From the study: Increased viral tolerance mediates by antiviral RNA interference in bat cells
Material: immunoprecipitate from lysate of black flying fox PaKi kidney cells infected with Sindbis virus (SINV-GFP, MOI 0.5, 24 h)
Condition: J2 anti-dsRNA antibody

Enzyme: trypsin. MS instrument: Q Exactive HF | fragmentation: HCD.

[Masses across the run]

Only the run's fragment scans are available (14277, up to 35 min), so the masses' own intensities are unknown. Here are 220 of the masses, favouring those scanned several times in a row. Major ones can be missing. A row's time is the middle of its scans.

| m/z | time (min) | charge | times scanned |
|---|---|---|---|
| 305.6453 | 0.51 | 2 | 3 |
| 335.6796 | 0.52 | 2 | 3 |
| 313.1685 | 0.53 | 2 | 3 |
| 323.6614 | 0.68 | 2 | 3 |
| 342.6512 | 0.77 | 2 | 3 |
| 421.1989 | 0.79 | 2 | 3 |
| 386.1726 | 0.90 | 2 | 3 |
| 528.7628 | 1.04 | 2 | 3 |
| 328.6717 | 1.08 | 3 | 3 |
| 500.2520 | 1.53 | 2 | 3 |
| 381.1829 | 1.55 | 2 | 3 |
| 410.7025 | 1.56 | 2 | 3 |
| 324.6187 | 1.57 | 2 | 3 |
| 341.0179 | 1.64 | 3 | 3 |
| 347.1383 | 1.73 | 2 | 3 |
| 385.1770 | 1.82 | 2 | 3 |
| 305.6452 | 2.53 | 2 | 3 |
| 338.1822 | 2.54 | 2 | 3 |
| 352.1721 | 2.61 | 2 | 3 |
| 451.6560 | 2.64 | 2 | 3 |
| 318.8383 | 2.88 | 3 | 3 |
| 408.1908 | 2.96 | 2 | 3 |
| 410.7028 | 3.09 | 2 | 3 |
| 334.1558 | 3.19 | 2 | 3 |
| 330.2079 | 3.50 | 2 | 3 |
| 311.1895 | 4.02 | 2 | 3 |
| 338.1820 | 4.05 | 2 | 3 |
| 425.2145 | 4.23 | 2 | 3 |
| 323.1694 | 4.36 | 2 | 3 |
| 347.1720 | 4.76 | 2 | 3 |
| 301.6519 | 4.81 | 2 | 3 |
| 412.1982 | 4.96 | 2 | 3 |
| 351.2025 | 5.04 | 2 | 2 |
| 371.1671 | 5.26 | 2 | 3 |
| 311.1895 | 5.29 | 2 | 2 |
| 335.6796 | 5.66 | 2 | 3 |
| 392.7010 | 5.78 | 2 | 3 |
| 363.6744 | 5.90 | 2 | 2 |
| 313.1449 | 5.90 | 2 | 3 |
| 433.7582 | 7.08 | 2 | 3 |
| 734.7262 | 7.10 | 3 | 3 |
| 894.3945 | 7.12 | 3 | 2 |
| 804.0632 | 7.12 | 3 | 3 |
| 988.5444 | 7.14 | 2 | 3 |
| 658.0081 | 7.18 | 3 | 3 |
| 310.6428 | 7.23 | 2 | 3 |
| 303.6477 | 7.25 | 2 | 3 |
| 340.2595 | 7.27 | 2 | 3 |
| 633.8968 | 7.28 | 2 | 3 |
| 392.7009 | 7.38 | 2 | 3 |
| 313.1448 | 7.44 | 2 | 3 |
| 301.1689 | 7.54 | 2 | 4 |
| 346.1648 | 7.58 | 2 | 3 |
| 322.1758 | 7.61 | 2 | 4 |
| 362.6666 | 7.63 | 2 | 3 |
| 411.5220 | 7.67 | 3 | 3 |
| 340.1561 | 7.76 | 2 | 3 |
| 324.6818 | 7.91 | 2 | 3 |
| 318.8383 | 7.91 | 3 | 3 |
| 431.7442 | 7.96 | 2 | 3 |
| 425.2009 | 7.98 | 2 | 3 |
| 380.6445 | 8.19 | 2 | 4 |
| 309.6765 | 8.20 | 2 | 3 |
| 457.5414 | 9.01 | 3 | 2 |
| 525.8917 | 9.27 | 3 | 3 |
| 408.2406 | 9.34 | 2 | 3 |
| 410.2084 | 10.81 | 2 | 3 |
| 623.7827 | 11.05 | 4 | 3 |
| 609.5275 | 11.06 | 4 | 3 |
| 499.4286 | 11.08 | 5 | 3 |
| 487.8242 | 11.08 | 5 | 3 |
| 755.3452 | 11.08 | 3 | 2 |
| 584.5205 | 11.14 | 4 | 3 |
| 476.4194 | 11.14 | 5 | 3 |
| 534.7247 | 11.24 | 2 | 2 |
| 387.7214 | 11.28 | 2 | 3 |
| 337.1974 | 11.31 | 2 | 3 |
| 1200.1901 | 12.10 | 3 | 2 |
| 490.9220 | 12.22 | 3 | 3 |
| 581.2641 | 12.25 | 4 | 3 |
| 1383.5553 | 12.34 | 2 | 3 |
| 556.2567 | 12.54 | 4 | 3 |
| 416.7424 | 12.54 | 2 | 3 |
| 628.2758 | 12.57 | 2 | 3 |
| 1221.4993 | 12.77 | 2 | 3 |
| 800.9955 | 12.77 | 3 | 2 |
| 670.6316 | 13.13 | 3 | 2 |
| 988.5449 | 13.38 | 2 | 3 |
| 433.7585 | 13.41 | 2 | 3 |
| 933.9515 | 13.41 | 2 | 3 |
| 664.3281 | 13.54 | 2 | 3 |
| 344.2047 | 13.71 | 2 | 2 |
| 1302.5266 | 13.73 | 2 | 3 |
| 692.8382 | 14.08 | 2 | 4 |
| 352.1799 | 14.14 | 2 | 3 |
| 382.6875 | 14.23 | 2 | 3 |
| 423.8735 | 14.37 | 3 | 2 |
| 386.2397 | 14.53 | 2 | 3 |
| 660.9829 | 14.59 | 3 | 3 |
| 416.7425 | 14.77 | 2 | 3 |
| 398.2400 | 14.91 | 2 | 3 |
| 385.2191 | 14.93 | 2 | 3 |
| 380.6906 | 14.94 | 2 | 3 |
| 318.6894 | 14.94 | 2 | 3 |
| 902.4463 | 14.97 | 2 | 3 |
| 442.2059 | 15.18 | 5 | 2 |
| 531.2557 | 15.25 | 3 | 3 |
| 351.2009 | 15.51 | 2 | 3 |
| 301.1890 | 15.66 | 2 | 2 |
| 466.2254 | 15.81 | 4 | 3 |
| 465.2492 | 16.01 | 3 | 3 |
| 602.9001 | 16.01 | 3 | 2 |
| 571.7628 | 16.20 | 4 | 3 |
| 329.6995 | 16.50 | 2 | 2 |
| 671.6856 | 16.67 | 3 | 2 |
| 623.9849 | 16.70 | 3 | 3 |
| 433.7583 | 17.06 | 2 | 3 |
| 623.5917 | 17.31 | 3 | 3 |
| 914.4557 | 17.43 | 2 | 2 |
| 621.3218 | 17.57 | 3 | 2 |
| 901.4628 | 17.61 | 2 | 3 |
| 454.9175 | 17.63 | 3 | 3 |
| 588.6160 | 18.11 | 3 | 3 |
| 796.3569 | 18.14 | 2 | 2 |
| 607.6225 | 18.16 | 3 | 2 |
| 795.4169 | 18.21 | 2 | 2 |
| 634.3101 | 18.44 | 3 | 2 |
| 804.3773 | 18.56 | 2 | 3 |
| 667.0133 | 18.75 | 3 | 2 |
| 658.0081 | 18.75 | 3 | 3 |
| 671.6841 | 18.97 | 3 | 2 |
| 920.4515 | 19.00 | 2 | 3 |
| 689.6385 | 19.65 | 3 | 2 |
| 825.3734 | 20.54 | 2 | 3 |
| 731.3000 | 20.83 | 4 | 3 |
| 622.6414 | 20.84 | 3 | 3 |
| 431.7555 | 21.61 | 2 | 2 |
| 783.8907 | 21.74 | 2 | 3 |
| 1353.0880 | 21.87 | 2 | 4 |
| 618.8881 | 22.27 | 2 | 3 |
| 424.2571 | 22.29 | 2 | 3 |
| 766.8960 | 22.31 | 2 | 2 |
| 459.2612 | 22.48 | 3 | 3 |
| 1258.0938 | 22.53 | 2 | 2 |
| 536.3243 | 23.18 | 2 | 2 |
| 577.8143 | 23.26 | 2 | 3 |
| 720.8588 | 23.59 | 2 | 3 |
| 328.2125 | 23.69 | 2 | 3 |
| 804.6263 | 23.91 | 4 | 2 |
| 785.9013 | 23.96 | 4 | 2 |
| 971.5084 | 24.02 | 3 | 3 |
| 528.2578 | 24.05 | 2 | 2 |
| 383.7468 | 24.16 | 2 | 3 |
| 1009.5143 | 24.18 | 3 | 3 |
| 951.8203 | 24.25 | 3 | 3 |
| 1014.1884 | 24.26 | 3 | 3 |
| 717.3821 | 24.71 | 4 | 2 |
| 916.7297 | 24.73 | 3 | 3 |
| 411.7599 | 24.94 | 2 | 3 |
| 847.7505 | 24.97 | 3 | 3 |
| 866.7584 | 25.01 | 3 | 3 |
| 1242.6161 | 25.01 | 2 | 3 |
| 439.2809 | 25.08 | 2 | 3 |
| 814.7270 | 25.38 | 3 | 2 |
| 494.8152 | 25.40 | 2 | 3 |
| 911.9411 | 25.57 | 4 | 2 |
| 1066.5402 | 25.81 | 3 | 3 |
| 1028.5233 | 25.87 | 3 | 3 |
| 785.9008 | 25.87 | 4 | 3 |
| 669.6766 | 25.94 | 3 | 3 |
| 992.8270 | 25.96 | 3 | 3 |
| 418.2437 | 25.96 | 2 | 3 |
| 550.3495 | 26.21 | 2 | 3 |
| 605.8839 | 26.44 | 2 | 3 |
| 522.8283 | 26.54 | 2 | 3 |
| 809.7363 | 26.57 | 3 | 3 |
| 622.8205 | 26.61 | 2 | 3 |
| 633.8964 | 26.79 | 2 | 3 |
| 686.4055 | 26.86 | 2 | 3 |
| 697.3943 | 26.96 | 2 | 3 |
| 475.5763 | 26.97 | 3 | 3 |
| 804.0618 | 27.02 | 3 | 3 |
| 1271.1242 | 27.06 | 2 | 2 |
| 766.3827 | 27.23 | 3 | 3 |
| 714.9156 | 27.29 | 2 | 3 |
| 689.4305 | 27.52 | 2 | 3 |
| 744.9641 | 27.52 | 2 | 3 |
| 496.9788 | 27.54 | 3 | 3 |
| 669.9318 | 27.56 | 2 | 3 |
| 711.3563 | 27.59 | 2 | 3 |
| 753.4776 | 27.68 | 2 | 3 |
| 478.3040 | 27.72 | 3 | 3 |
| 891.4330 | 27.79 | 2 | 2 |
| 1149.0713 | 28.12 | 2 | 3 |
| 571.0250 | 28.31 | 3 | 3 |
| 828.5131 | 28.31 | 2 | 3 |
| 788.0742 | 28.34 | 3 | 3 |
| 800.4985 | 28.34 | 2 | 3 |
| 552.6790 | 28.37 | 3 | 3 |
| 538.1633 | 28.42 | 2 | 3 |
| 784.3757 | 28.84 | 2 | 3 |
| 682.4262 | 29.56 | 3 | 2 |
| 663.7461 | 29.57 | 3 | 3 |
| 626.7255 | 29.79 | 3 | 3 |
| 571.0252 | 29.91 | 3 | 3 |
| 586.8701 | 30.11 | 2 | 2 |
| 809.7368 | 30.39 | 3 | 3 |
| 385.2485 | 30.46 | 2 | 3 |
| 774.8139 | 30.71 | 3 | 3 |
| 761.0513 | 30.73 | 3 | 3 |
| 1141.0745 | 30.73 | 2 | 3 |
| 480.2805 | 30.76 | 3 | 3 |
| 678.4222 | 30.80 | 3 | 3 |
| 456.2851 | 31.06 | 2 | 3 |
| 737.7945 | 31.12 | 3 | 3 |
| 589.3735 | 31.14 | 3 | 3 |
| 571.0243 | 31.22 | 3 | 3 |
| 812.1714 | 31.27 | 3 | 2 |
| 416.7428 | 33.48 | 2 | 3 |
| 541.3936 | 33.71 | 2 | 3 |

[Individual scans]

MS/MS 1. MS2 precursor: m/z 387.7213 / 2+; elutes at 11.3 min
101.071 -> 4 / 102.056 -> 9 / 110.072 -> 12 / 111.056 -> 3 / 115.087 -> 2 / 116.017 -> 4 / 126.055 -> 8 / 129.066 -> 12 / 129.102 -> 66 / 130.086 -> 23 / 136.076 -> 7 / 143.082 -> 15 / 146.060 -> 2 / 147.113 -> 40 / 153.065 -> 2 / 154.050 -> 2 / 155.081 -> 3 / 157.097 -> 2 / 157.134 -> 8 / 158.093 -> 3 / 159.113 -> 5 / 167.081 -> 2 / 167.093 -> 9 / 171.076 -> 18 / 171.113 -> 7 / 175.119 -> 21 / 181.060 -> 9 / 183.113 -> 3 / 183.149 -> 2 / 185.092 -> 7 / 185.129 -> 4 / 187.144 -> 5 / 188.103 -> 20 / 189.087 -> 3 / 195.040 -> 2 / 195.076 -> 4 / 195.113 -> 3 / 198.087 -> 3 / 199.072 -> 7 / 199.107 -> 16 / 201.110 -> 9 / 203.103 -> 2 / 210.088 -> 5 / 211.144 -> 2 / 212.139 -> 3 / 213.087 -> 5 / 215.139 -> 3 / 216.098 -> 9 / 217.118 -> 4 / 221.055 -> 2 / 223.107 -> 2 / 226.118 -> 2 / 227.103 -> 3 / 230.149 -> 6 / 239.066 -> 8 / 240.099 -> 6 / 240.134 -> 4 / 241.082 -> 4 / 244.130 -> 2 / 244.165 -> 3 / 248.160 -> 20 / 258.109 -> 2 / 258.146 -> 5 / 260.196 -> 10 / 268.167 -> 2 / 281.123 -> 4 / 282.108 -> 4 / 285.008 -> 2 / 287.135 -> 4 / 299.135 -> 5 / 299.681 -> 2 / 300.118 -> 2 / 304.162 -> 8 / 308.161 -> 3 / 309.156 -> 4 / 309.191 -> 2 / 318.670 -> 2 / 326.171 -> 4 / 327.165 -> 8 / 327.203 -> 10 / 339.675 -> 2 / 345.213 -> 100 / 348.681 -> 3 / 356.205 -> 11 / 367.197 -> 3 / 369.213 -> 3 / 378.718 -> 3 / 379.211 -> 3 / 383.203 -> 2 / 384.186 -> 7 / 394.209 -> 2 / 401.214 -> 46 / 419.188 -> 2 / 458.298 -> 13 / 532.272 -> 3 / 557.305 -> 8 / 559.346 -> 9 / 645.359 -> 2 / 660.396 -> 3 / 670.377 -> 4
Ions assigned:
y1 +K: 147.113
y2 +T: 248.160
y3 +P: 345.213
y4 +I: 458.298
y5 +T: 559.346
y6 +T: 660.396
b2 +NT: 216.098
y1-H2O: 129.102
y1-NH3: 130.086
y2-H2O: 230.149
y3-H2O: 327.203
b2-H2O: 198.087
b2-NH3: 199.072
b3-H2O: 299.135
b3-NH3: 300.118
a2: 188.103
parent-H2O++: 378.718
parent-NH3++: 379.211
First choice: NTTIPTK, confident
Source protein: Heat shock cognate 71 kDa protein (PAL_GLEAN10005014, L5JPT1)

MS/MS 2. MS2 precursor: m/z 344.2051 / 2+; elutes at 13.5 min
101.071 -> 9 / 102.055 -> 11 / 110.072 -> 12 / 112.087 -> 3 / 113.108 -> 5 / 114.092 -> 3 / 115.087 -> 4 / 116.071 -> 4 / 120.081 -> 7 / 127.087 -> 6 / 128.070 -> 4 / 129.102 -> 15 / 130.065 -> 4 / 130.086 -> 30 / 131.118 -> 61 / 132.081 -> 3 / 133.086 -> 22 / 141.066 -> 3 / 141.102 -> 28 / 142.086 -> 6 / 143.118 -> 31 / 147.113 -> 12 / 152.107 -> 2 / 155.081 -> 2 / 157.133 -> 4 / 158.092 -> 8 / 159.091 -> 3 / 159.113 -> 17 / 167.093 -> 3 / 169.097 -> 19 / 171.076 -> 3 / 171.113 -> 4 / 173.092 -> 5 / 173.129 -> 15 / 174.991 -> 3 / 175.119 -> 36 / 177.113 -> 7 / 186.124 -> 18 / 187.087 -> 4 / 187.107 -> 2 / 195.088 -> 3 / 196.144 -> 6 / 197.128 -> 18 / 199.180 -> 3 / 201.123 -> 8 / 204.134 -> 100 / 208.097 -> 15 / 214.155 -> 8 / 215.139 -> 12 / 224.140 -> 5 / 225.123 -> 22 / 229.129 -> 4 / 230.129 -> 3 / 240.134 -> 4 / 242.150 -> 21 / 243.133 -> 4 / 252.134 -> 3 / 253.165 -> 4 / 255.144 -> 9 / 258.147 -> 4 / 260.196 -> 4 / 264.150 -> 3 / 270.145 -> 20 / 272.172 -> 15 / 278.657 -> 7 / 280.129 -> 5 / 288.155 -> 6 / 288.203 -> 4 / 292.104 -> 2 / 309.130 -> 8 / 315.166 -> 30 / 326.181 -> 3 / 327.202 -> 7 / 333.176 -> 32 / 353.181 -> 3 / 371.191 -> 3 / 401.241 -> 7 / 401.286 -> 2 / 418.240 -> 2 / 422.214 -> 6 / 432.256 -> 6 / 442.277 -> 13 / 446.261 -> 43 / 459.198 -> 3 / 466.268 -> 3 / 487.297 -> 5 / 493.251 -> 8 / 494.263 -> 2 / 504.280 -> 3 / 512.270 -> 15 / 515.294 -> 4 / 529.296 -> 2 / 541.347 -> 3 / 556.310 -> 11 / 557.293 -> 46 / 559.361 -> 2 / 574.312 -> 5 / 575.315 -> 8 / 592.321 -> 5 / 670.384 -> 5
Ions assigned:
y1 +K: 147.113
y2 +G: 204.134
y4 +EL: 446.261
b2 +LG: 171.113
b3 +A: 242.150
b4 +E: 371.191
y1-H2O: 129.102
y1-NH3: 130.086
y2-H2O: 186.124
y2-NH3: 187.107
y6-H2O: 556.310
y6-NH3: 557.293
y6-H2O++: 278.657
b3-H2O: 224.140
b4-H2O: 353.181
b5-H2O: 466.268
a2: 143.118
a3: 214.155
immonium E: 102.055
First choice: LGAELGK, probable
Source protein: Phosphoribosyl pyrophosphate synthetase-associated protein 1 (PAL_GLEAN10014694, L5KL16)

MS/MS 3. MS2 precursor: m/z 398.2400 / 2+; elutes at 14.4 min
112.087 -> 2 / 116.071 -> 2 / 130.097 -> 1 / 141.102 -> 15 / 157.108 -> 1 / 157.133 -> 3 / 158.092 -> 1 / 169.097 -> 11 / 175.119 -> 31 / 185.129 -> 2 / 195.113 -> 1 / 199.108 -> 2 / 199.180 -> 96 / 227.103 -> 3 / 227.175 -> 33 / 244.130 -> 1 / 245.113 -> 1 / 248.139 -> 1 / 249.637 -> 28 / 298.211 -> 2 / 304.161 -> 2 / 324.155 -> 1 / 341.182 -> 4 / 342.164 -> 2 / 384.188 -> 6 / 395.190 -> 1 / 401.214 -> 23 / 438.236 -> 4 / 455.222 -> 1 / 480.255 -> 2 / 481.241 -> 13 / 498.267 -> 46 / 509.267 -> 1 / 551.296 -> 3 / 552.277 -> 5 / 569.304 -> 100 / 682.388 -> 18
Ions assigned:
y1 +R: 175.119
y2 +E: 304.161
y3 +P: 401.214
y4 +P: 498.267
y4++: 249.637
y5 +A: 569.304
y6 +I: 682.388
b2 +II: 227.175
b3 +A: 298.211
y1-H2O: 157.108
y1-NH3: 158.092
y3-NH3: 384.188
y4-H2O: 480.255
y4-NH3: 481.241
y5-H2O: 551.296
y5-NH3: 552.277
a2: 199.180
internal-AP-CO: 141.102
internal-IA-CO: 157.133
internal-AP: 169.097
internal-IA: 185.129
internal-PP: 195.113
internal-PE-CO: 199.108
internal-PE: 227.103
internal-PPE: 324.155
internal-APPE: 395.190
immonium R-NH3: 112.087
First choice: IIAPPER, confident
Source protein: Actin, cytoplasmic 1 (PAL_GLEAN10018968, L5L2F8)

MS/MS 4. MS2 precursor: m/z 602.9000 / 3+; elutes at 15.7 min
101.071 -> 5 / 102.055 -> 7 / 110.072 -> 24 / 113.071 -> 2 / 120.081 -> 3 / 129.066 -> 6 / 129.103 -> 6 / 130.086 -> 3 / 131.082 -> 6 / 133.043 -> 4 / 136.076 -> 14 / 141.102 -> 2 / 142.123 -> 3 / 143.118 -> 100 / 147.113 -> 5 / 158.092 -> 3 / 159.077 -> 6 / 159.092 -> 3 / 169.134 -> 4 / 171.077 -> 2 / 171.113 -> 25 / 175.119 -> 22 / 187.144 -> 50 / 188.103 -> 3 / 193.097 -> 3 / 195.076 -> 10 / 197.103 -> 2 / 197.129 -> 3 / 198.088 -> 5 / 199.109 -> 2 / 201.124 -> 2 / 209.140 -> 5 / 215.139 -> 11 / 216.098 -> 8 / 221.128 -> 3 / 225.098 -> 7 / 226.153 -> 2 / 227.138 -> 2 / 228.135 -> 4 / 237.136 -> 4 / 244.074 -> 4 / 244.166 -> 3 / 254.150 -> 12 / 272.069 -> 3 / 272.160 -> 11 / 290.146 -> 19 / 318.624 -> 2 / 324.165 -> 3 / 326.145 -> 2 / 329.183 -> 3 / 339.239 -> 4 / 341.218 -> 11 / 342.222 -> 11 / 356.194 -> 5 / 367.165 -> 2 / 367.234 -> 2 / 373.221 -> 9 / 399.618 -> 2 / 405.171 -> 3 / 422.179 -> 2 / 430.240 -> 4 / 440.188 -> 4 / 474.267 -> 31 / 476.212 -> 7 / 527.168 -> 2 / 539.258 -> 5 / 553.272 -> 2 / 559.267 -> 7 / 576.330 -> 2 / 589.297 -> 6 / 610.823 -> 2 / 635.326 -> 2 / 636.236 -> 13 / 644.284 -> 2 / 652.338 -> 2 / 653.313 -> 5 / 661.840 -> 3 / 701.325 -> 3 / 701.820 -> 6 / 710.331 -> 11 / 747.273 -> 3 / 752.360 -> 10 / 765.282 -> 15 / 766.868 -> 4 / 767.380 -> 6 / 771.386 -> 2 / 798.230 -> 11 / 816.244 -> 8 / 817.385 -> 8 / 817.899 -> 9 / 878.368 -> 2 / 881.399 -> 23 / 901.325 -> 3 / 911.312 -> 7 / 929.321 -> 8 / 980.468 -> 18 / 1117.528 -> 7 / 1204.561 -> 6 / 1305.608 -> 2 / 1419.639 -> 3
Ions assigned:
y1 +R: 175.119
y2 +D: 290.146
y3 +D: 405.171
y4 +A: 476.212
y5 +C(cam): 636.236
y5++: 318.624
y6 +E: 765.282
y7 +L: 878.368
b6: 816.244
b7 +L: 929.321
y1-NH3: 158.092
y6-H2O: 747.273
b2-H2O: 272.069
b6-H2O: 798.230
b6-H2O++: 399.618
b7-H2O: 911.312
a1: 102.055
a7: 901.325
internal-C(cam)H(cam)GD: 527.168
immonium H: 110.072
immonium C(cam): 133.043
First choice: EC(cam)C(cam)H(cam)GDLLEC(cam)ADDR, possible or (cam)-EC(cam)C(cam)HGDLLEC(cam)ADDR, unlikely or EC(cam)C(cam)HGD(cam)LLEC(cam)ADDR, unlikely
Source protein: Albumin (ALB, P02769, Bos taurus), a common contaminant, if the peptide is right

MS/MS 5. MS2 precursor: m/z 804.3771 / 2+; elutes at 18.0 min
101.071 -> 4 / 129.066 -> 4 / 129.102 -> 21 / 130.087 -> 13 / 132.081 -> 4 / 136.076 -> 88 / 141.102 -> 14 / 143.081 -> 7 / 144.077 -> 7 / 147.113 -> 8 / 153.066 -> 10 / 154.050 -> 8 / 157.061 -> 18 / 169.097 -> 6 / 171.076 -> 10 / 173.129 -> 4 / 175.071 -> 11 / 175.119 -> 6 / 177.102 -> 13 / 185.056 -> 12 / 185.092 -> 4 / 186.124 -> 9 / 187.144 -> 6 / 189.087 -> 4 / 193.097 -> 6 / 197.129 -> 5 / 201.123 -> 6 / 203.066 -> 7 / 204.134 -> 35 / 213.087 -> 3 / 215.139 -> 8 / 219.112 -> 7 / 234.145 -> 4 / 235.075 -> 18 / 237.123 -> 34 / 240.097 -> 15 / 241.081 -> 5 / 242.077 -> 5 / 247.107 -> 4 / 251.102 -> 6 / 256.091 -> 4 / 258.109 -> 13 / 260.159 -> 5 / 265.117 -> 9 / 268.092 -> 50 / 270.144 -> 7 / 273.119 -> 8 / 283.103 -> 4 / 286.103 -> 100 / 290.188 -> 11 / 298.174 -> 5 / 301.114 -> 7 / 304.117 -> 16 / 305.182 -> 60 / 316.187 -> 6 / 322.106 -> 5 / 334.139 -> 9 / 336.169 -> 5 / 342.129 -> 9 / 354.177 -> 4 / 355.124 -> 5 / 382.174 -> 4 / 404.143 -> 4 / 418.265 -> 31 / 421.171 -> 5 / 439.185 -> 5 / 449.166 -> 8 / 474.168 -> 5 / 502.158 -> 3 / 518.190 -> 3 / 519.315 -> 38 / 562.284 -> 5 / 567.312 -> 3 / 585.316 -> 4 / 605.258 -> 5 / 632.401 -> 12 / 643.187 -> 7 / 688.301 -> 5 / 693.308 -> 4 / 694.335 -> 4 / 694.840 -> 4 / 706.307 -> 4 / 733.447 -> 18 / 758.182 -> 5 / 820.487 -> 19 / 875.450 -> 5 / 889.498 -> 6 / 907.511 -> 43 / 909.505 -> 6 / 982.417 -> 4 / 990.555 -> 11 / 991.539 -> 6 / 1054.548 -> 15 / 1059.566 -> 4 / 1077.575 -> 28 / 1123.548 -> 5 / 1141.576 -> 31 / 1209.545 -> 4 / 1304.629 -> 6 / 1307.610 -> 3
Ions assigned:
y5: 519.315
y6 +L: 632.401
y7 +T: 733.447
y8 +S: 820.487
y9 +S: 907.511
y10 +M(ox): 1054.548
y11 +S: 1141.576
y12 +Y: 1304.629
b2 +DS: 203.066
b3 +T: 304.117
y2-NH3: 201.123
y9-H2O: 889.498
y10-CH4SO: 990.555
y11-CH4SO: 1077.575
y11-H2O++: 562.284
y13-H2O++: 694.335
y13-NH3++: 694.840
b2-H2O: 185.056
b3-H2O: 286.103
b4-H2O: 449.166
a2: 175.071
internal-SM(ox)S: 322.106
internal-STYS: 439.185
immonium Y: 136.076
First choice: DSTYSM(ox)SSTLSLTKA, confident

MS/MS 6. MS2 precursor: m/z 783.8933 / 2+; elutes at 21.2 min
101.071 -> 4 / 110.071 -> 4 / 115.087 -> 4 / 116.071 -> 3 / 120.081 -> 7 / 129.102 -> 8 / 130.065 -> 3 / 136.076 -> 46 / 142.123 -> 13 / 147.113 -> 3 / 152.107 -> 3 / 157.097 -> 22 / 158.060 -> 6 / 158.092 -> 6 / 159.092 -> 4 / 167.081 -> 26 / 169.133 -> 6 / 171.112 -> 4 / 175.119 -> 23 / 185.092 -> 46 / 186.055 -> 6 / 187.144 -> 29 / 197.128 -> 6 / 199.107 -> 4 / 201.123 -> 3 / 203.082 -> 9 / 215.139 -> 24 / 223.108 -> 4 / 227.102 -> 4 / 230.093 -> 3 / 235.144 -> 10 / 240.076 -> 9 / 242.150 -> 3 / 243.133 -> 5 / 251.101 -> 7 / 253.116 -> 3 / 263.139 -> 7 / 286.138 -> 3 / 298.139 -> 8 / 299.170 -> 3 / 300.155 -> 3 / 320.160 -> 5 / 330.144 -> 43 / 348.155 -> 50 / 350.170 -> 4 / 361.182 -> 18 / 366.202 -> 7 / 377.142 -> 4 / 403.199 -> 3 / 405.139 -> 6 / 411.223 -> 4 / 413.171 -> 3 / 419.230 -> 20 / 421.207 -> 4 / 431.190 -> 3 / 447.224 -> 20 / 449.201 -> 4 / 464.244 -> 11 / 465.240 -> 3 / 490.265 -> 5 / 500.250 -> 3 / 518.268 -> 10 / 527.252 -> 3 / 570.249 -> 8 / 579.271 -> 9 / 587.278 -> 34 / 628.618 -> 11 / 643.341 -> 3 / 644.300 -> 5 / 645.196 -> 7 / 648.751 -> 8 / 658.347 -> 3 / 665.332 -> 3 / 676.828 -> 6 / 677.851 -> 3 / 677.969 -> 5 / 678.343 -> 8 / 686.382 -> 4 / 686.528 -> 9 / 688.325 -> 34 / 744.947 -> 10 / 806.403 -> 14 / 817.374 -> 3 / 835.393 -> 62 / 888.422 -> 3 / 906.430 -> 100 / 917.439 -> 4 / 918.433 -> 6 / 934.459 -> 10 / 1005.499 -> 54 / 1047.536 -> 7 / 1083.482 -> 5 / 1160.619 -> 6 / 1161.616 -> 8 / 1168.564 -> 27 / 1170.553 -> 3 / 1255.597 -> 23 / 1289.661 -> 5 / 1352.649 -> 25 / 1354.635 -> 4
Ions assigned:
y1 +R: 175.119
y3 +GE: 361.182
y5 +PE: 587.278
y6 +T: 688.325
y7 +F: 835.393
y8 +A: 906.430
y9 +V: 1005.499
y10 +Y: 1168.564
y11 +S: 1255.597
y12 +P: 1352.649
y12++: 676.828
b2 +IT: 215.139
y1-NH3: 158.092
y5-NH3: 570.249
y8-H2O: 888.422
b2-H2O: 197.128
b6-H2O: 643.341
a2: 187.144
internal-PS-CO: 157.097
internal-PS-H2O: 167.081
internal-VA: 171.112
internal-PS: 185.092
internal-TP: 199.107
internal-SY-CO: 223.108
internal-PE: 227.102
internal-YV-CO: 235.144
internal-SY: 251.101
internal-YV: 263.139
internal-TPS: 286.138
internal-AFT: 320.160
internal-PSY-H2O: 330.144
internal-PSY: 348.155
internal-SYV: 350.170
internal-VAFT: 419.230
internal-SYVA: 421.207
internal-PSYV: 447.224
internal-TPSY: 449.201
internal-PSYVAF: 665.332
immonium F: 120.081
immonium Y: 136.076
First choice: ITPSYVAFTPEGER, confident
Source protein: Endoplasmic reticulum chaperone BIP (PAL_GLEAN10012429, L5K9K5)

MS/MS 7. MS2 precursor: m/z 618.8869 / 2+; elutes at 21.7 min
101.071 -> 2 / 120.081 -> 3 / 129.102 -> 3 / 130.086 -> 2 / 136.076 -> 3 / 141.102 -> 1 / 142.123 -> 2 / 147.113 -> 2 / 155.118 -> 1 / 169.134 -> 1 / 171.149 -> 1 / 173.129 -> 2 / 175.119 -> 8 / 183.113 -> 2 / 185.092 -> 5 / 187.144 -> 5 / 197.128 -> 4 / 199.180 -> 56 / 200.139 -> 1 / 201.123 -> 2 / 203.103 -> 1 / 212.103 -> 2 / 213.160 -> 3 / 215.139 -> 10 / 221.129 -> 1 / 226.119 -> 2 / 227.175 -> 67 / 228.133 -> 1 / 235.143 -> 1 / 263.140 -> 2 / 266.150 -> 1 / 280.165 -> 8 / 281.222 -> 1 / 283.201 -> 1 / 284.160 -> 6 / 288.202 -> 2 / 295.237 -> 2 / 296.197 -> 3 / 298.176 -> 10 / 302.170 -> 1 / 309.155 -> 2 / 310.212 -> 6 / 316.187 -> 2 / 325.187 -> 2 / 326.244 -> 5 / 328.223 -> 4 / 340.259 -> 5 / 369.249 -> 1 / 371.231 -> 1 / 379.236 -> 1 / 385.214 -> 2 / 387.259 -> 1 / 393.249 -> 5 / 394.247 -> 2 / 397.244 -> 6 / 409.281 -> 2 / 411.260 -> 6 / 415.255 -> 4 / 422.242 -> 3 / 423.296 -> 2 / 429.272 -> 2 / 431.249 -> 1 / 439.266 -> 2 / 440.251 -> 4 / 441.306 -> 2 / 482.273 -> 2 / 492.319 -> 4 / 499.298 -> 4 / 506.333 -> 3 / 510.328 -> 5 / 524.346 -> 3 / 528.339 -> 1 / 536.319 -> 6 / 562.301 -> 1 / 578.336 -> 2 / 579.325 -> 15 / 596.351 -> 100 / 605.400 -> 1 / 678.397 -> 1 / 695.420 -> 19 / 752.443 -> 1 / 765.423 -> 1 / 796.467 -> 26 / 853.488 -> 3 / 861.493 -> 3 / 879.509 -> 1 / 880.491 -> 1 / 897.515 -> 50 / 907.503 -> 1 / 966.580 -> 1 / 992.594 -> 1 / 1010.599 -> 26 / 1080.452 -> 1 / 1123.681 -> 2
Ions assigned:
y1 +R: 175.119
y2 +L: 288.202
y4 +PN: 499.298
y5 +P: 596.351
y6 +V: 695.420
y7 +T: 796.467
y8 +T: 897.515
y9 +I: 1010.599
y10 +L: 1123.681
b2 +IL: 227.175
b3 +I: 340.259
b4 +T: 441.306
y4-NH3: 482.273
y5-NH3: 579.325
y6-NH3: 678.397
y8-H2O: 879.509
y8-NH3: 880.491
y8-H2O++: 440.251
y9-H2O: 992.594
b4-H2O: 423.296
b5-H2O: 524.346
a2: 199.180
internal-VP-CO: 169.134
internal-TV-CO: 173.129
internal-TV-H2O: 183.113
internal-TT-H2O: 185.092
internal-IT-CO: 187.144
internal-VP: 197.128
internal-NL-CO: 200.139
internal-TV: 201.123
internal-TT: 203.103
internal-PN: 212.103
internal-IT: 215.139
internal-NL: 228.133
internal-TVP-H2O: 280.165
internal-TTV-H2O: 284.160
internal-TVP: 298.176
internal-TTV: 302.170
internal-PPN: 309.155
internal-LIT-H2O: 310.212
internal-ITT: 316.187
internal-PNL: 325.187
internal-LIT: 328.223
internal-ITTV: 415.255
internal-PPNL: 422.242
internal-LITT: 429.272
First choice: ILITTVPPNLR, confident
Source protein: Interleukin enhancer-binding factor 2 (PAL_GLEAN10005487, L5JU44)

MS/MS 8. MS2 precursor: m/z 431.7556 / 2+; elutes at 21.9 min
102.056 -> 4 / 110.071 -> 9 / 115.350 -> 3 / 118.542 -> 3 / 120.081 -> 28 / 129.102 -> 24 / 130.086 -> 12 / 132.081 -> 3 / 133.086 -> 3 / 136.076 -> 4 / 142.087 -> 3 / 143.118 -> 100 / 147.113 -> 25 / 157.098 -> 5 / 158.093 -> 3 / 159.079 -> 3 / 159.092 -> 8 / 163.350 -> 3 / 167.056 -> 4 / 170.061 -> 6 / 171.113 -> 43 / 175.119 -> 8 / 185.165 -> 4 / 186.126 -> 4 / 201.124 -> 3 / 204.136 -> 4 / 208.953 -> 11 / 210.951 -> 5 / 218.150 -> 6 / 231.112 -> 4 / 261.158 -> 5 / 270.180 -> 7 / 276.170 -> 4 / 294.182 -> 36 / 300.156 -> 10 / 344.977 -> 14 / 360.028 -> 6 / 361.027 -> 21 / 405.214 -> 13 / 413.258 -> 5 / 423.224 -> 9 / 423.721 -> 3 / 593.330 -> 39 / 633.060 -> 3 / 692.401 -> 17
Ions assigned:
y1 +K: 147.113
y2 +F: 294.182
y3 +E: 423.224
y5 +GI: 593.330
y6 +V: 692.401
b2 +GL: 171.113
b3 +V: 270.180
y1-H2O: 129.102
y1-NH3: 130.086
y2-H2O: 276.170
y3-H2O: 405.214
a2: 143.118
internal-VG: 157.098
internal-GIE: 300.156
immonium E: 102.056
immonium F: 120.081
First choice: GLVGIEFK, probable
Source protein: Desmoplakin (PAL_GLEAN10016476, L5KUY4)

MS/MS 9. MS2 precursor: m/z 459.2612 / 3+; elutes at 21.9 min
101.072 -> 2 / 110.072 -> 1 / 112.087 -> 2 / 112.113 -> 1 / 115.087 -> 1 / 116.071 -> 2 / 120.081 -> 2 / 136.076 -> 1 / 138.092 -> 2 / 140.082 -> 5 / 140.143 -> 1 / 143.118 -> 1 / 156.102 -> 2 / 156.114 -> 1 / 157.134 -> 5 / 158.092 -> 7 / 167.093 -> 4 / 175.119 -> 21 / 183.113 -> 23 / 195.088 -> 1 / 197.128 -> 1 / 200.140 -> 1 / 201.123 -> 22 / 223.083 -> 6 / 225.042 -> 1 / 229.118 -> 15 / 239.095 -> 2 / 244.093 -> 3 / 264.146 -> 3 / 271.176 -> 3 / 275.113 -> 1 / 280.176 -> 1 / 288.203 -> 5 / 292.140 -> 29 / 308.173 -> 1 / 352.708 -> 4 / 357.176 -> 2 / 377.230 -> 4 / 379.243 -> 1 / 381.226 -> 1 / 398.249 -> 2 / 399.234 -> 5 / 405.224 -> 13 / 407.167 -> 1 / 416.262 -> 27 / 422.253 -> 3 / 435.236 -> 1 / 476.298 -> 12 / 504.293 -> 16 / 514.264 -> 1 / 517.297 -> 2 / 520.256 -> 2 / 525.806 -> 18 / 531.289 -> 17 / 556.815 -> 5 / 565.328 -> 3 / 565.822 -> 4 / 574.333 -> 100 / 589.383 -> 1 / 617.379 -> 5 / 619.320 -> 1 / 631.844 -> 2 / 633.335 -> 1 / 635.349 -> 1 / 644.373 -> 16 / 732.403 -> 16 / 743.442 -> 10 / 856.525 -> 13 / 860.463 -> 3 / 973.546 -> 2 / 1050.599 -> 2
Ions assigned:
y1 +R: 175.119
y2 +L: 288.203
y3 +Q: 416.262
y4 +D: 531.289
y5 +L: 644.373
y6 +V: 743.442
y7 +L: 856.525
y8 +H(cam): 1050.599
y8++: 525.806
y9++ +P: 574.333
y10++ +D: 631.844
b2 +LD: 229.118
b4 +PH(cam): 520.256
b5 +L: 633.335
b6 +V: 732.403
y1-NH3: 158.092
y2-NH3: 271.176
y3-H2O: 398.249
y3-NH3: 399.234
y4-NH3: 514.264
y8-NH3++: 517.297
y9-H2O++: 565.328
y9-NH3++: 565.822
a2: 201.123
internal-DQ: 244.093
internal-PH(cam)-CO: 264.146
internal-H(cam)L-CO: 280.176
internal-PH(cam): 292.140
internal-H(cam)L: 308.173
internal-LDQ: 357.176
internal-PH(cam)L: 405.224
internal-DPH(cam): 407.167
internal-PH(cam)LV: 504.293
internal-PH(cam)LVL: 617.379
immonium Q: 101.072
immonium H: 110.072
immonium R-NH3: 112.087
First choice: LDPH(cam)LVLDQLR, probable
Source protein: Myosin-9 (PAL_GLEAN10015410, L5KG11)

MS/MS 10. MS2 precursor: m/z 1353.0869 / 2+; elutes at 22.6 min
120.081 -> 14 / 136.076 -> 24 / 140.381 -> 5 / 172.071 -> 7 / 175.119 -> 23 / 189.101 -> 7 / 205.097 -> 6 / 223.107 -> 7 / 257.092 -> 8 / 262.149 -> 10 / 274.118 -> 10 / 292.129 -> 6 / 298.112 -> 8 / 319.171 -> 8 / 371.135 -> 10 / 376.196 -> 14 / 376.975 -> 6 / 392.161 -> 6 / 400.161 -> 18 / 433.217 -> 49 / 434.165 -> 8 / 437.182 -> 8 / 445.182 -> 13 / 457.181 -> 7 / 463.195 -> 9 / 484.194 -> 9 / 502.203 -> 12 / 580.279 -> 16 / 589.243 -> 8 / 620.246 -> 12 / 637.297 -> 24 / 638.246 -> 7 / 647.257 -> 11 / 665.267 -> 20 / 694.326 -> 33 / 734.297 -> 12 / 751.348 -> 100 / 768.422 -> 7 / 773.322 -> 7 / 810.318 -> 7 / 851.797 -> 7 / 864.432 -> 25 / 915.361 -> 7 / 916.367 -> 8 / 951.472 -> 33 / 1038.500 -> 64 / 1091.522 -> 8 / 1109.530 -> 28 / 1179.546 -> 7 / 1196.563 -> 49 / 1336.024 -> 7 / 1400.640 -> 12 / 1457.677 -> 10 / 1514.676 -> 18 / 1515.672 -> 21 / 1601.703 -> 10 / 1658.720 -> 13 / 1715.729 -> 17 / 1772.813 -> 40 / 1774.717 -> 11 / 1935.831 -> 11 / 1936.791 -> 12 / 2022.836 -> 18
Ions assigned:
y1 +R: 175.119
y2 +S: 262.149
y3 +G: 319.171
y4 +G: 376.196
y5 +G: 433.217
y6 +F: 580.279
y7 +G: 637.297
y8 +G: 694.326
y9 +G: 751.348
y10 +L: 864.432
y11 +S: 951.472
y12 +S: 1038.500
y13 +A: 1109.530
y14 +S: 1196.563
y16 +GF: 1400.640
y17 +G: 1457.677
y18 +G: 1514.676
y19 +S: 1601.703
y20 +G: 1658.720
y22 +GG: 1772.813
y23 +Y: 1935.831
b3 +GGG: 172.071
b6 +GSF: 463.195
y13-H2O: 1091.522
y14-NH3: 1179.546
b5-H2O: 298.112
b6-H2O: 445.182
b7-H2O: 502.203
b8-H2O: 665.267
b10-H2O: 915.361
b23-H2O: 1936.791
internal-FG: 205.097
internal-GSF-H2O: 274.118
internal-GSF: 292.129
immonium F: 120.081
immonium Y: 136.076
b10-H2O isotope: 916.367
y18 isotope: 1515.672
First choice: GGGGSFGYSYGGGSGGGFSASSLGGGFGGGSR, confident
Source protein: Keratin, type I cytoskeletal 9 (KRT9, P35527, Homo sapiens) (or a close relative), a common contaminant

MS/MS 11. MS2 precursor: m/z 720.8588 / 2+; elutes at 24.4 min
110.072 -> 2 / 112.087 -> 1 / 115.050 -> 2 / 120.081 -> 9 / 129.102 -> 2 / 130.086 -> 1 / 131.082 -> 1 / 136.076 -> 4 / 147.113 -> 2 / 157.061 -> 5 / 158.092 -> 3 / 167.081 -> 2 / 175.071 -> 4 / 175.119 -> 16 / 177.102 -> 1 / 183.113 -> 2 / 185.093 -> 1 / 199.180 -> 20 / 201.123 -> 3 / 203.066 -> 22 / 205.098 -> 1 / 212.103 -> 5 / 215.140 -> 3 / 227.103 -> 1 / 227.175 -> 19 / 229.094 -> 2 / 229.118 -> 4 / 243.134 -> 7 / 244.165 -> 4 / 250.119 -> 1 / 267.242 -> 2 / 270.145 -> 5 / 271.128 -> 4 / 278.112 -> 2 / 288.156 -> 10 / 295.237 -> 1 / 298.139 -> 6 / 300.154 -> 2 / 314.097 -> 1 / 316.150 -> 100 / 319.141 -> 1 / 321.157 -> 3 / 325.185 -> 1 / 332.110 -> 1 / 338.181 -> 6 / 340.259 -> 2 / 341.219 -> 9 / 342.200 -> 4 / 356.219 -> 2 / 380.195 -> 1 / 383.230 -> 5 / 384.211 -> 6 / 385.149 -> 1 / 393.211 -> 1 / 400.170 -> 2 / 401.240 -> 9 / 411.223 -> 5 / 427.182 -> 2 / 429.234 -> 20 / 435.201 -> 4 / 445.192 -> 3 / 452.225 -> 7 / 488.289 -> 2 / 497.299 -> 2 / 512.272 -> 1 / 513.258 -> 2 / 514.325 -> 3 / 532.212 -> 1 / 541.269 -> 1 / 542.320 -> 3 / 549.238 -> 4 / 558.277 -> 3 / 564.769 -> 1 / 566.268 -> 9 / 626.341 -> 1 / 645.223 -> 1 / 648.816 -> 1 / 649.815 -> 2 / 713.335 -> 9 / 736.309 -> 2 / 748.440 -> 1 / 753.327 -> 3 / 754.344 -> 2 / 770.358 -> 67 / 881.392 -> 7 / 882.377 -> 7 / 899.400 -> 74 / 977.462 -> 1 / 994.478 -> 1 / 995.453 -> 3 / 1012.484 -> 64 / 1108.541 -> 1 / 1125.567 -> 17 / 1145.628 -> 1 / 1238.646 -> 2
Ions assigned:
y1 +R: 175.119
y2 +Y: 338.181
y3 +N: 452.225
y4 +N: 566.268
y5 +F: 713.335
y6 +G: 770.358
y7 +E: 899.400
y8 +L: 1012.484
y9 +L: 1125.567
y10 +L: 1238.646
b2 +SD: 203.066
b3 +L: 316.150
b4 +L: 429.234
b5 +L: 542.320
y1-NH3: 158.092
y2-NH3: 321.157
y3-NH3: 435.201
y4-NH3: 549.238
y6-NH3: 753.327
y7-H2O: 881.392
y7-NH3: 882.377
y8-H2O: 994.478
y8-NH3: 995.453
y9-NH3: 1108.541
b3-H2O: 298.139
b4-H2O: 411.223
a2: 175.071
a3: 288.156
a4: 401.240
a5: 514.325
internal-GF-CO: 177.102
internal-LL-CO: 199.180
internal-DL-CO: 201.123
internal-GF: 205.098
internal-LE-CO: 215.140
internal-LL: 227.175
internal-NN: 229.094
internal-DL: 229.118
internal-LE: 243.134
internal-NY-CO: 250.119
internal-NY: 278.112
internal-LEG: 300.154
internal-GFN: 319.141
internal-LLL: 340.259
internal-DLL: 342.200
internal-LLE: 356.219
immonium R-NH3: 112.087
immonium F: 120.081
immonium Y: 136.076
First choice: SDLLLEGFNNYR, confident
Source protein: Myosin-10 (PAL_GLEAN10010236, L5JXR9)

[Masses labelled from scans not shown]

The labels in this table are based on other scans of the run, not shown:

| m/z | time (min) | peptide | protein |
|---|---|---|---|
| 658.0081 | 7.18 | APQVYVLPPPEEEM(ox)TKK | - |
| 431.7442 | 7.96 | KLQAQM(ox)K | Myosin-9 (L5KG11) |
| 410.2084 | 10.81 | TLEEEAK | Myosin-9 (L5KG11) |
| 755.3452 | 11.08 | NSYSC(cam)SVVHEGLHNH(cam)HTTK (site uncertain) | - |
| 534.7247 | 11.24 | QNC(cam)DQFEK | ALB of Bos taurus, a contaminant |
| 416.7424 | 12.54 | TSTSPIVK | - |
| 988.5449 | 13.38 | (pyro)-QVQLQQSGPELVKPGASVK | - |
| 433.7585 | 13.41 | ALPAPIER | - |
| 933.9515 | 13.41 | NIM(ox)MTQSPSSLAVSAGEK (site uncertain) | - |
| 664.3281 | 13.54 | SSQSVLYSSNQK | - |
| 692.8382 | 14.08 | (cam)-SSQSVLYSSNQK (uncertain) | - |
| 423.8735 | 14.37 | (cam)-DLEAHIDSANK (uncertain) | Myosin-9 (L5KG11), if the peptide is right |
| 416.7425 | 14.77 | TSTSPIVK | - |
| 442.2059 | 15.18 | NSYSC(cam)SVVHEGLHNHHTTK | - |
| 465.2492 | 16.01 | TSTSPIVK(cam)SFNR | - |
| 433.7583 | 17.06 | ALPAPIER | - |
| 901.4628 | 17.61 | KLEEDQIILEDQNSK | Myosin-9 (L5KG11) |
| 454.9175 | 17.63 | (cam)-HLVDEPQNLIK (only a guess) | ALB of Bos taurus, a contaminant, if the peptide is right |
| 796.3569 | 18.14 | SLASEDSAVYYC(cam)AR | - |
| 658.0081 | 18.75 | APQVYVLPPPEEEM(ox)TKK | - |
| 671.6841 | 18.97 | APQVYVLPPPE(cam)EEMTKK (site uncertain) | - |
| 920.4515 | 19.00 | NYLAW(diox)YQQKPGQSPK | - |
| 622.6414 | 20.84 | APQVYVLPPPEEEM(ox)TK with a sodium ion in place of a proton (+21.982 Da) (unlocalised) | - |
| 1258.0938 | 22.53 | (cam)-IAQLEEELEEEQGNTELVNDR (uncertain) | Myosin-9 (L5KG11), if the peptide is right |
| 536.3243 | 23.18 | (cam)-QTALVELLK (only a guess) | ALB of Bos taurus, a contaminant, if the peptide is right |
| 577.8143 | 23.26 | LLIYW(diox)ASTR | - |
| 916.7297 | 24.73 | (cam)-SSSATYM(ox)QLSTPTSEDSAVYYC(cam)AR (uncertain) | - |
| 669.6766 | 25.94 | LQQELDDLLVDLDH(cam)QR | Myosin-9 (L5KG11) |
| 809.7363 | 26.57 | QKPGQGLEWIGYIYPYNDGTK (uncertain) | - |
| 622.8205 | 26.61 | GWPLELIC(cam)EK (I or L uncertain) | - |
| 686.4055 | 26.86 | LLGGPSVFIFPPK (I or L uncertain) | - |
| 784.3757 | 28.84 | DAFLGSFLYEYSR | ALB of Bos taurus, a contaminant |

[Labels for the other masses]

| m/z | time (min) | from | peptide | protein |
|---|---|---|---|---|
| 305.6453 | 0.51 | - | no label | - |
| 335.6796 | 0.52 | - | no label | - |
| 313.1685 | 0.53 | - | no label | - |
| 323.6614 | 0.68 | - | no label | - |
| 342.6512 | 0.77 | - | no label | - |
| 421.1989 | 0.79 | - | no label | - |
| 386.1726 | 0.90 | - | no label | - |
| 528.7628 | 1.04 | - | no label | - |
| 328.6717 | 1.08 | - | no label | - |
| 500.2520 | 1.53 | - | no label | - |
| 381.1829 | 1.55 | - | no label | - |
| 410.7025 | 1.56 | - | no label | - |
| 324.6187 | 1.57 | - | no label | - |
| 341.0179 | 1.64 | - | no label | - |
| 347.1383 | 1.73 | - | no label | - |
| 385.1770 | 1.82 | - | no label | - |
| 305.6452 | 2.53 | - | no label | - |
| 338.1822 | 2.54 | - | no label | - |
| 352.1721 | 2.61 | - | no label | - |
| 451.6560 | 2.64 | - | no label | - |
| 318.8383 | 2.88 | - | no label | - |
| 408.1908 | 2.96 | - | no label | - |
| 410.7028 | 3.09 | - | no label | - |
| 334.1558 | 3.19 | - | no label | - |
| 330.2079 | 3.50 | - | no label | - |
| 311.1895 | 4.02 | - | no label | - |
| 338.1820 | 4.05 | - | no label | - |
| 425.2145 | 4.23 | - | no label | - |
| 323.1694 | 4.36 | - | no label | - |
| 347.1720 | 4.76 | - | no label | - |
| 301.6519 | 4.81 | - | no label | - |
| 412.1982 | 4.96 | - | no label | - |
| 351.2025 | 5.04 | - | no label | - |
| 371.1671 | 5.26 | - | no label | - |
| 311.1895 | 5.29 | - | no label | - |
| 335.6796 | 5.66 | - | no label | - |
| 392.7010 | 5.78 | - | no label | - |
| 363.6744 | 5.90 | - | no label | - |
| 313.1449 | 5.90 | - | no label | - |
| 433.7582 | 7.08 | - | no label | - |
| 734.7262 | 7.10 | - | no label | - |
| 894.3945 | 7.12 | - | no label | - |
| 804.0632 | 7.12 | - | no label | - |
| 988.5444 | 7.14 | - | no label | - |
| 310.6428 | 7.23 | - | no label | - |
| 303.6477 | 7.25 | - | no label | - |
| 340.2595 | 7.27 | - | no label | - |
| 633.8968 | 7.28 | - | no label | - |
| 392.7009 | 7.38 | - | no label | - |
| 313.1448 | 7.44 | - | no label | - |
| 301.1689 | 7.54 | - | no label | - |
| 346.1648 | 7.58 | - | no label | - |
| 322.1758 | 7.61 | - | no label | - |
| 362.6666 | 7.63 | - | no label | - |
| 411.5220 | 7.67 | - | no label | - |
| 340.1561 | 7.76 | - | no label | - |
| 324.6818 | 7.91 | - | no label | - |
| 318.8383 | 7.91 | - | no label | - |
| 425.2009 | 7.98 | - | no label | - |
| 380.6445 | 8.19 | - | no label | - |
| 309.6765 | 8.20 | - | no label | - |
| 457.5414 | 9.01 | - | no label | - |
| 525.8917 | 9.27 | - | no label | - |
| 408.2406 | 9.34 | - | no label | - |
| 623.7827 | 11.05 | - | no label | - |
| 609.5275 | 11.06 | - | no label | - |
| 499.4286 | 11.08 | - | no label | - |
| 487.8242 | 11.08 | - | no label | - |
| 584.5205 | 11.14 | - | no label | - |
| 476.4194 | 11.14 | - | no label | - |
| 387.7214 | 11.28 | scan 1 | NTTIPTK | Heat shock cognate 71 kDa protein (L5JPT1) |
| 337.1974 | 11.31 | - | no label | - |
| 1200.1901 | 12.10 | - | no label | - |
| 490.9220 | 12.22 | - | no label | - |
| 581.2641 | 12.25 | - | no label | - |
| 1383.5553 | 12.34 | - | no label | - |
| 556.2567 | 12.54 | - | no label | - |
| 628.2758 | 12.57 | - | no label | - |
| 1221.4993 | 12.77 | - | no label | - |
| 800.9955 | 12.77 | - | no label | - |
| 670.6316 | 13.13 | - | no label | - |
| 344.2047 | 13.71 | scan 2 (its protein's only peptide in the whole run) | LGAELGK | Phosphoribosyl pyrophosphate synthetase-associated protein 1 (L5KL16) (rests on one peptide) |
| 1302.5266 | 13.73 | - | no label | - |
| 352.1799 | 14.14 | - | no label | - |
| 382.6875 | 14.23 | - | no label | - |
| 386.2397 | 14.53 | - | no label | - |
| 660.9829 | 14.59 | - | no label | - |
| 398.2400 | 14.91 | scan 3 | IIAPPER | Actin, cytoplasmic 1 (L5L2F8) |
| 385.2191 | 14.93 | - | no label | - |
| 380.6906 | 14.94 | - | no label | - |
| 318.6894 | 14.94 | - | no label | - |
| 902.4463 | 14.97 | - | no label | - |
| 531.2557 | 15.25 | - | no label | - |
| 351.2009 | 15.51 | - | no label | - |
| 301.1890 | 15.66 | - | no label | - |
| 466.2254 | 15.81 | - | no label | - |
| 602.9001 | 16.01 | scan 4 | EC(cam)C(cam)H(cam)GDLLEC(cam)ADDR (only a guess) | ALB of Bos taurus, a contaminant, if the peptide is right |
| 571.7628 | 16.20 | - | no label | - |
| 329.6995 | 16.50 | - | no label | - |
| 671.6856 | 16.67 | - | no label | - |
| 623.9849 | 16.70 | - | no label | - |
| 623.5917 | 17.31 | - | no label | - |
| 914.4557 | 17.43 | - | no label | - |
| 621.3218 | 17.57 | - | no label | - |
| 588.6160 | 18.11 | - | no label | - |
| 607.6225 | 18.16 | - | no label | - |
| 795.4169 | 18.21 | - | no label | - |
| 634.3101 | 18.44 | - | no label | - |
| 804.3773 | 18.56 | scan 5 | DSTYSM(ox)SSTLSLTKA | - |
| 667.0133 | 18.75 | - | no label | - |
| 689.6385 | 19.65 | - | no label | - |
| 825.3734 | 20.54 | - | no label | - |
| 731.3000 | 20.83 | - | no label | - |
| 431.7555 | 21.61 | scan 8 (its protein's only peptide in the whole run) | GLVGIEFK | Desmoplakin (L5KUY4) (rests on one peptide) |
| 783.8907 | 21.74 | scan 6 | ITPSYVAFTPEGER | Endoplasmic reticulum chaperone BIP (L5K9K5) |
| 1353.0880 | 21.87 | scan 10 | GGGGSFGYSYGGGSGGGFSASSLGGGFGGGSR | KRT9 of Homo sapiens (or a close relative), a contaminant |
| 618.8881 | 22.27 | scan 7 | ILITTVPPNLR | Interleukin enhancer-binding factor 2 (L5JU44) |
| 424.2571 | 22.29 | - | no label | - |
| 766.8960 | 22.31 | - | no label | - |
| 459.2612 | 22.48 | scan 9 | LDPH(cam)LVLDQLR | Myosin-9 (L5KG11) |
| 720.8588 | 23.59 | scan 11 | SDLLLEGFNNYR | Myosin-10 (L5JXR9) |
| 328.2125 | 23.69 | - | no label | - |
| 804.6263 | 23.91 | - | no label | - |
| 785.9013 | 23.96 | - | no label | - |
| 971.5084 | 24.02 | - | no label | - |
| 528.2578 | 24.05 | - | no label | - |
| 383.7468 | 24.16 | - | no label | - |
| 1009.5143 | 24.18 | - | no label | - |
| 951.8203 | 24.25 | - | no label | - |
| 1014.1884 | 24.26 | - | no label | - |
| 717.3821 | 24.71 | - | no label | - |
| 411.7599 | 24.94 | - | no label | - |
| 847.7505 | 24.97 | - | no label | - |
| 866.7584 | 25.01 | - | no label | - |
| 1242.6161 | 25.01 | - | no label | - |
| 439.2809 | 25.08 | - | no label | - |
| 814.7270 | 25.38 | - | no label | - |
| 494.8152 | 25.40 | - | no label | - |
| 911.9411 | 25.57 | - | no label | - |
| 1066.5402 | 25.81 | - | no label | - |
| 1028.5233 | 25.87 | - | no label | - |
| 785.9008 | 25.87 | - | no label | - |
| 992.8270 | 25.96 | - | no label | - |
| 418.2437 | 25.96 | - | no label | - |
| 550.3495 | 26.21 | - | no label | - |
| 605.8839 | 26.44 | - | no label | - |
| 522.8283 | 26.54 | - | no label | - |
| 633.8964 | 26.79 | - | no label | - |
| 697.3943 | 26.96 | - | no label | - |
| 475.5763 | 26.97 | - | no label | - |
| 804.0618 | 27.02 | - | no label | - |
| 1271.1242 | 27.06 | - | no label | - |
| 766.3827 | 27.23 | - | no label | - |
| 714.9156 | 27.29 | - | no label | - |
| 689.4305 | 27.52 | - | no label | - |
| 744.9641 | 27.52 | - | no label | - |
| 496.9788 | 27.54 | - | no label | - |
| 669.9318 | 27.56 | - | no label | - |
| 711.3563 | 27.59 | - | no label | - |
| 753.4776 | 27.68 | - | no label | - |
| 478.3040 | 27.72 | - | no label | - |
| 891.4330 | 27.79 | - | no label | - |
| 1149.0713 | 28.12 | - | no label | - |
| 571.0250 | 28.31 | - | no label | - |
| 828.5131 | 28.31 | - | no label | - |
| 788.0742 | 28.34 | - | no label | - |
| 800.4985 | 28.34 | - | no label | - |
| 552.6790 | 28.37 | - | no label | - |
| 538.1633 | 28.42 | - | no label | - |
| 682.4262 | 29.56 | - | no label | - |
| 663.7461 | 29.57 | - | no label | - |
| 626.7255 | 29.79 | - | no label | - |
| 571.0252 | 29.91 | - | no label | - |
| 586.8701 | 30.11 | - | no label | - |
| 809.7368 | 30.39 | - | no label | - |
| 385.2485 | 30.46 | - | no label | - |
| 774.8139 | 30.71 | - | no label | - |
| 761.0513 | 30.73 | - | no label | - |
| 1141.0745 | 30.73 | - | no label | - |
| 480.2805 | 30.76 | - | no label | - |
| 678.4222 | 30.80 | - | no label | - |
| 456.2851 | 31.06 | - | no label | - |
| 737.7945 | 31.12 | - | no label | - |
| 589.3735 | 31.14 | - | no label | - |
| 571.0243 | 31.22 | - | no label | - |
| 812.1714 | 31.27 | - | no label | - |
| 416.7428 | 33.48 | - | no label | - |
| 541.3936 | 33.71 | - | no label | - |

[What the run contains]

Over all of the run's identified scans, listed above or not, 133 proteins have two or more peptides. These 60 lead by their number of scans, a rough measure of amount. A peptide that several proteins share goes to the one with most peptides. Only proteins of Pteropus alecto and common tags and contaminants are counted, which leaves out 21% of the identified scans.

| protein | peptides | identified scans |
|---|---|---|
| Myosin-9 (PAL_GLEAN10015410, L5KG11) | 166 | 455 |
| Albumin (ALB, P02769, Bos taurus), a common contaminant | 73 | 202 |
| Myosin-10 (PAL_GLEAN10010236, L5JXR9) | 89 | 133 |
| Keratin, type II cytoskeletal 1 (KRT1, P04264, Homo sapiens), a common contaminant | 38 | 88 |
| Actin, cytoplasmic 1 (PAL_GLEAN10018968, L5L2F8) | 30 | 82 |
| Keratin, type I cytoskeletal 10 (KRT10, P13645, Homo sapiens), a common contaminant | 34 | 54 |
| Keratin, type I cytoskeletal 9 (KRT9, P35527, Homo sapiens), a common contaminant | 31 | 52 |
| Interleukin enhancer-binding factor 3 (PAL_GLEAN10002415, L5L332) | 26 | 48 |
| Keratin, type II cytoskeletal 2 epidermal (KRT2, P35908, Homo sapiens), a common contaminant | 32 | 41 |
| Unconventional myosin-Ic (PAL_GLEAN10020002, L5JUE5) | 28 | 37 |
| Double-stranded RNA-binding protein Staufen homolog 1 (PAL_GLEAN10024452, L5K0J5) | 24 | 36 |
| Scinderin (PAL_GLEAN10021783, L5KNQ4) | 21 | 28 |
| Interleukin enhancer-binding factor 2 (PAL_GLEAN10005487, L5JU44) | 13 | 27 |
| Heat shock cognate 71 kDa protein (PAL_GLEAN10005014, L5JPT1) | 20 | 25 |
| Keratin, type II cytoskeletal 5 (KRT5, P13647, Homo sapiens), a common contaminant | 18 | 24 |
| Stress-70 protein, mitochondrial (PAL_GLEAN10016815, L5JU93) | 20 | 23 |
| Trypsin (P00761, Sus scrofa), a common contaminant | 6 | 23 |
| Keratin, type I cytoskeletal 16 (KRT16, P08779, Homo sapiens), a common contaminant | 17 | 22 |
| Myosin light polypeptide 6 (PAL_GLEAN10004814, L5KWS5) | 10 | 22 |
| Tubulin beta chain (PAL_GLEAN10001343, L5KK71) | 16 | 21 |
| Immunoglobulin G-binding protein G (spg, P06654, Streptococcus sp.), a common contaminant | 11 | 19 |
| Tubulin alpha chain (PAL_GLEAN10009987, L5KCA6) | 13 | 18 |
| Myosin regulatory light polypeptide 9 (PAL_GLEAN10023190, L5K2Z4) | 9 | 18 |
| Nucleolar RNA helicase 2 (PAL_GLEAN10020553, L5KDF5) | 16 | 17 |
| Interferon-induced, double-stranded RNA-activated protein kinase (PKR, R9RIQ6) | 14 | 17 |
| RNA helicase (PAL_GLEAN10017683, L5KYW2) | 14 | 16 |
| YLP motif-containing protein 1 (PAL_GLEAN10020653, L5JQL6) | 14 | 14 |
| Endoplasmic reticulum chaperone BIP (PAL_GLEAN10012429, L5K9K5) | 13 | 14 |
| Gelsolin (PAL_GLEAN10009800, L5K9J1) | 12 | 12 |
| ADP/ATP translocase (PAL_GLEAN10003557, L5L761) | 10 | 12 |
| Unconventional myosin-Va (PAL_GLEAN10023462, L5K3U0) | 11 | 11 |
| Small ribosomal subunit protein uS3 (PAL_GLEAN10025511, L5JLX8) | 11 | 11 |
| Actin-related protein 2/3 complex subunit 1A (PAL_GLEAN10025118, L5KJW2) | 10 | 11 |
| Keratin, type II cytoskeletal 6A (KRT6A, P02538, Homo sapiens), a common contaminant | 10 | 10 |
| Unconventional myosin-VI (PAL_GLEAN10025233, L5JPR7) | 10 | 10 |
| Double-stranded RNA-specific adenosine deaminase (PAL_GLEAN10005451, L5JUV0) | 10 | 10 |
| Alpha-S1-casein (CSN1S1, P02662, Bos taurus), a common contaminant | 7 | 10 |
| Polyadenylate-binding protein (PAL_GLEAN10021468, L5KAR8) | 9 | 9 |
| Double-stranded RNA-binding protein Staufen homolog 2 (PAL_GLEAN10019349, L5JV91) | 9 | 9 |
| Large ribosomal subunit protein uL4 (PAL_GLEAN10023354, L5K4A3) | 8 | 8 |
| Unconventional myosin-Id (PAL_GLEAN10019886, L5JR20) | 7 | 8 |
| 60S acidic ribosomal protein P0 (PAL_GLEAN10010776, L5KVT7) | 7 | 7 |
| Beta-lactoglobulin (LGB, P02754, Bos taurus), a common contaminant | 6 | 7 |
| Large ribosomal subunit protein uL13 (PAL_GLEAN10004546, L5L538) | 6 | 7 |
| Peroxiredoxin-1 (PAL_GLEAN10023678, L5K6I5) | 5 | 7 |
| Alpha-S2-casein (CSN1S2, P02663, Bos taurus), a common contaminant | 6 | 6 |
| Keratin, type I cytoskeletal 14 (KRT14, P02533, Homo sapiens), a common contaminant | 6 | 6 |
| Actin-related protein 2/3 complex subunit 2 (PAL_GLEAN10014440, L5L1A9) | 6 | 6 |
| Actin-related protein 3 (PAL_GLEAN10025809, L5JZ14) | 6 | 6 |
| 60S ribosomal protein L13 (PAL_GLEAN10025681, L5JP34) | 6 | 6 |
| Small ribosomal subunit protein uS13 (PAL_GLEAN10007105, L5L035) | 6 | 6 |
| Beta-casein (CSN2, P02666, Bos taurus), a common contaminant | 5 | 6 |
| Heterogeneous nuclear ribonucleoprotein U (PAL_GLEAN10006207, L5KJA8) | 5 | 6 |
| Heterogeneous nuclear ribonucleoprotein H (PAL_GLEAN10016998, L5JVW4) | 5 | 6 |
| Tropomodulin-3 (PAL_GLEAN10023469, L5K278) | 5 | 6 |
| Small ribosomal subunit protein eS6 (PAL_GLEAN10021001, L5K6K3) | 5 | 6 |
| Kappa-casein (CSN3, P02668, Bos taurus), a common contaminant | 4 | 6 |
| Large ribosomal subunit protein uL3 (PAL_GLEAN10007273, L5K8I5) | 4 | 6 |
| Heat shock protein HSP 90-beta (PAL_GLEAN10025379, L5JMU6) | 5 | 5 |
| RISC-loading complex subunit TARBP2 (TARBP2, L5L5H0) | 5 | 5 |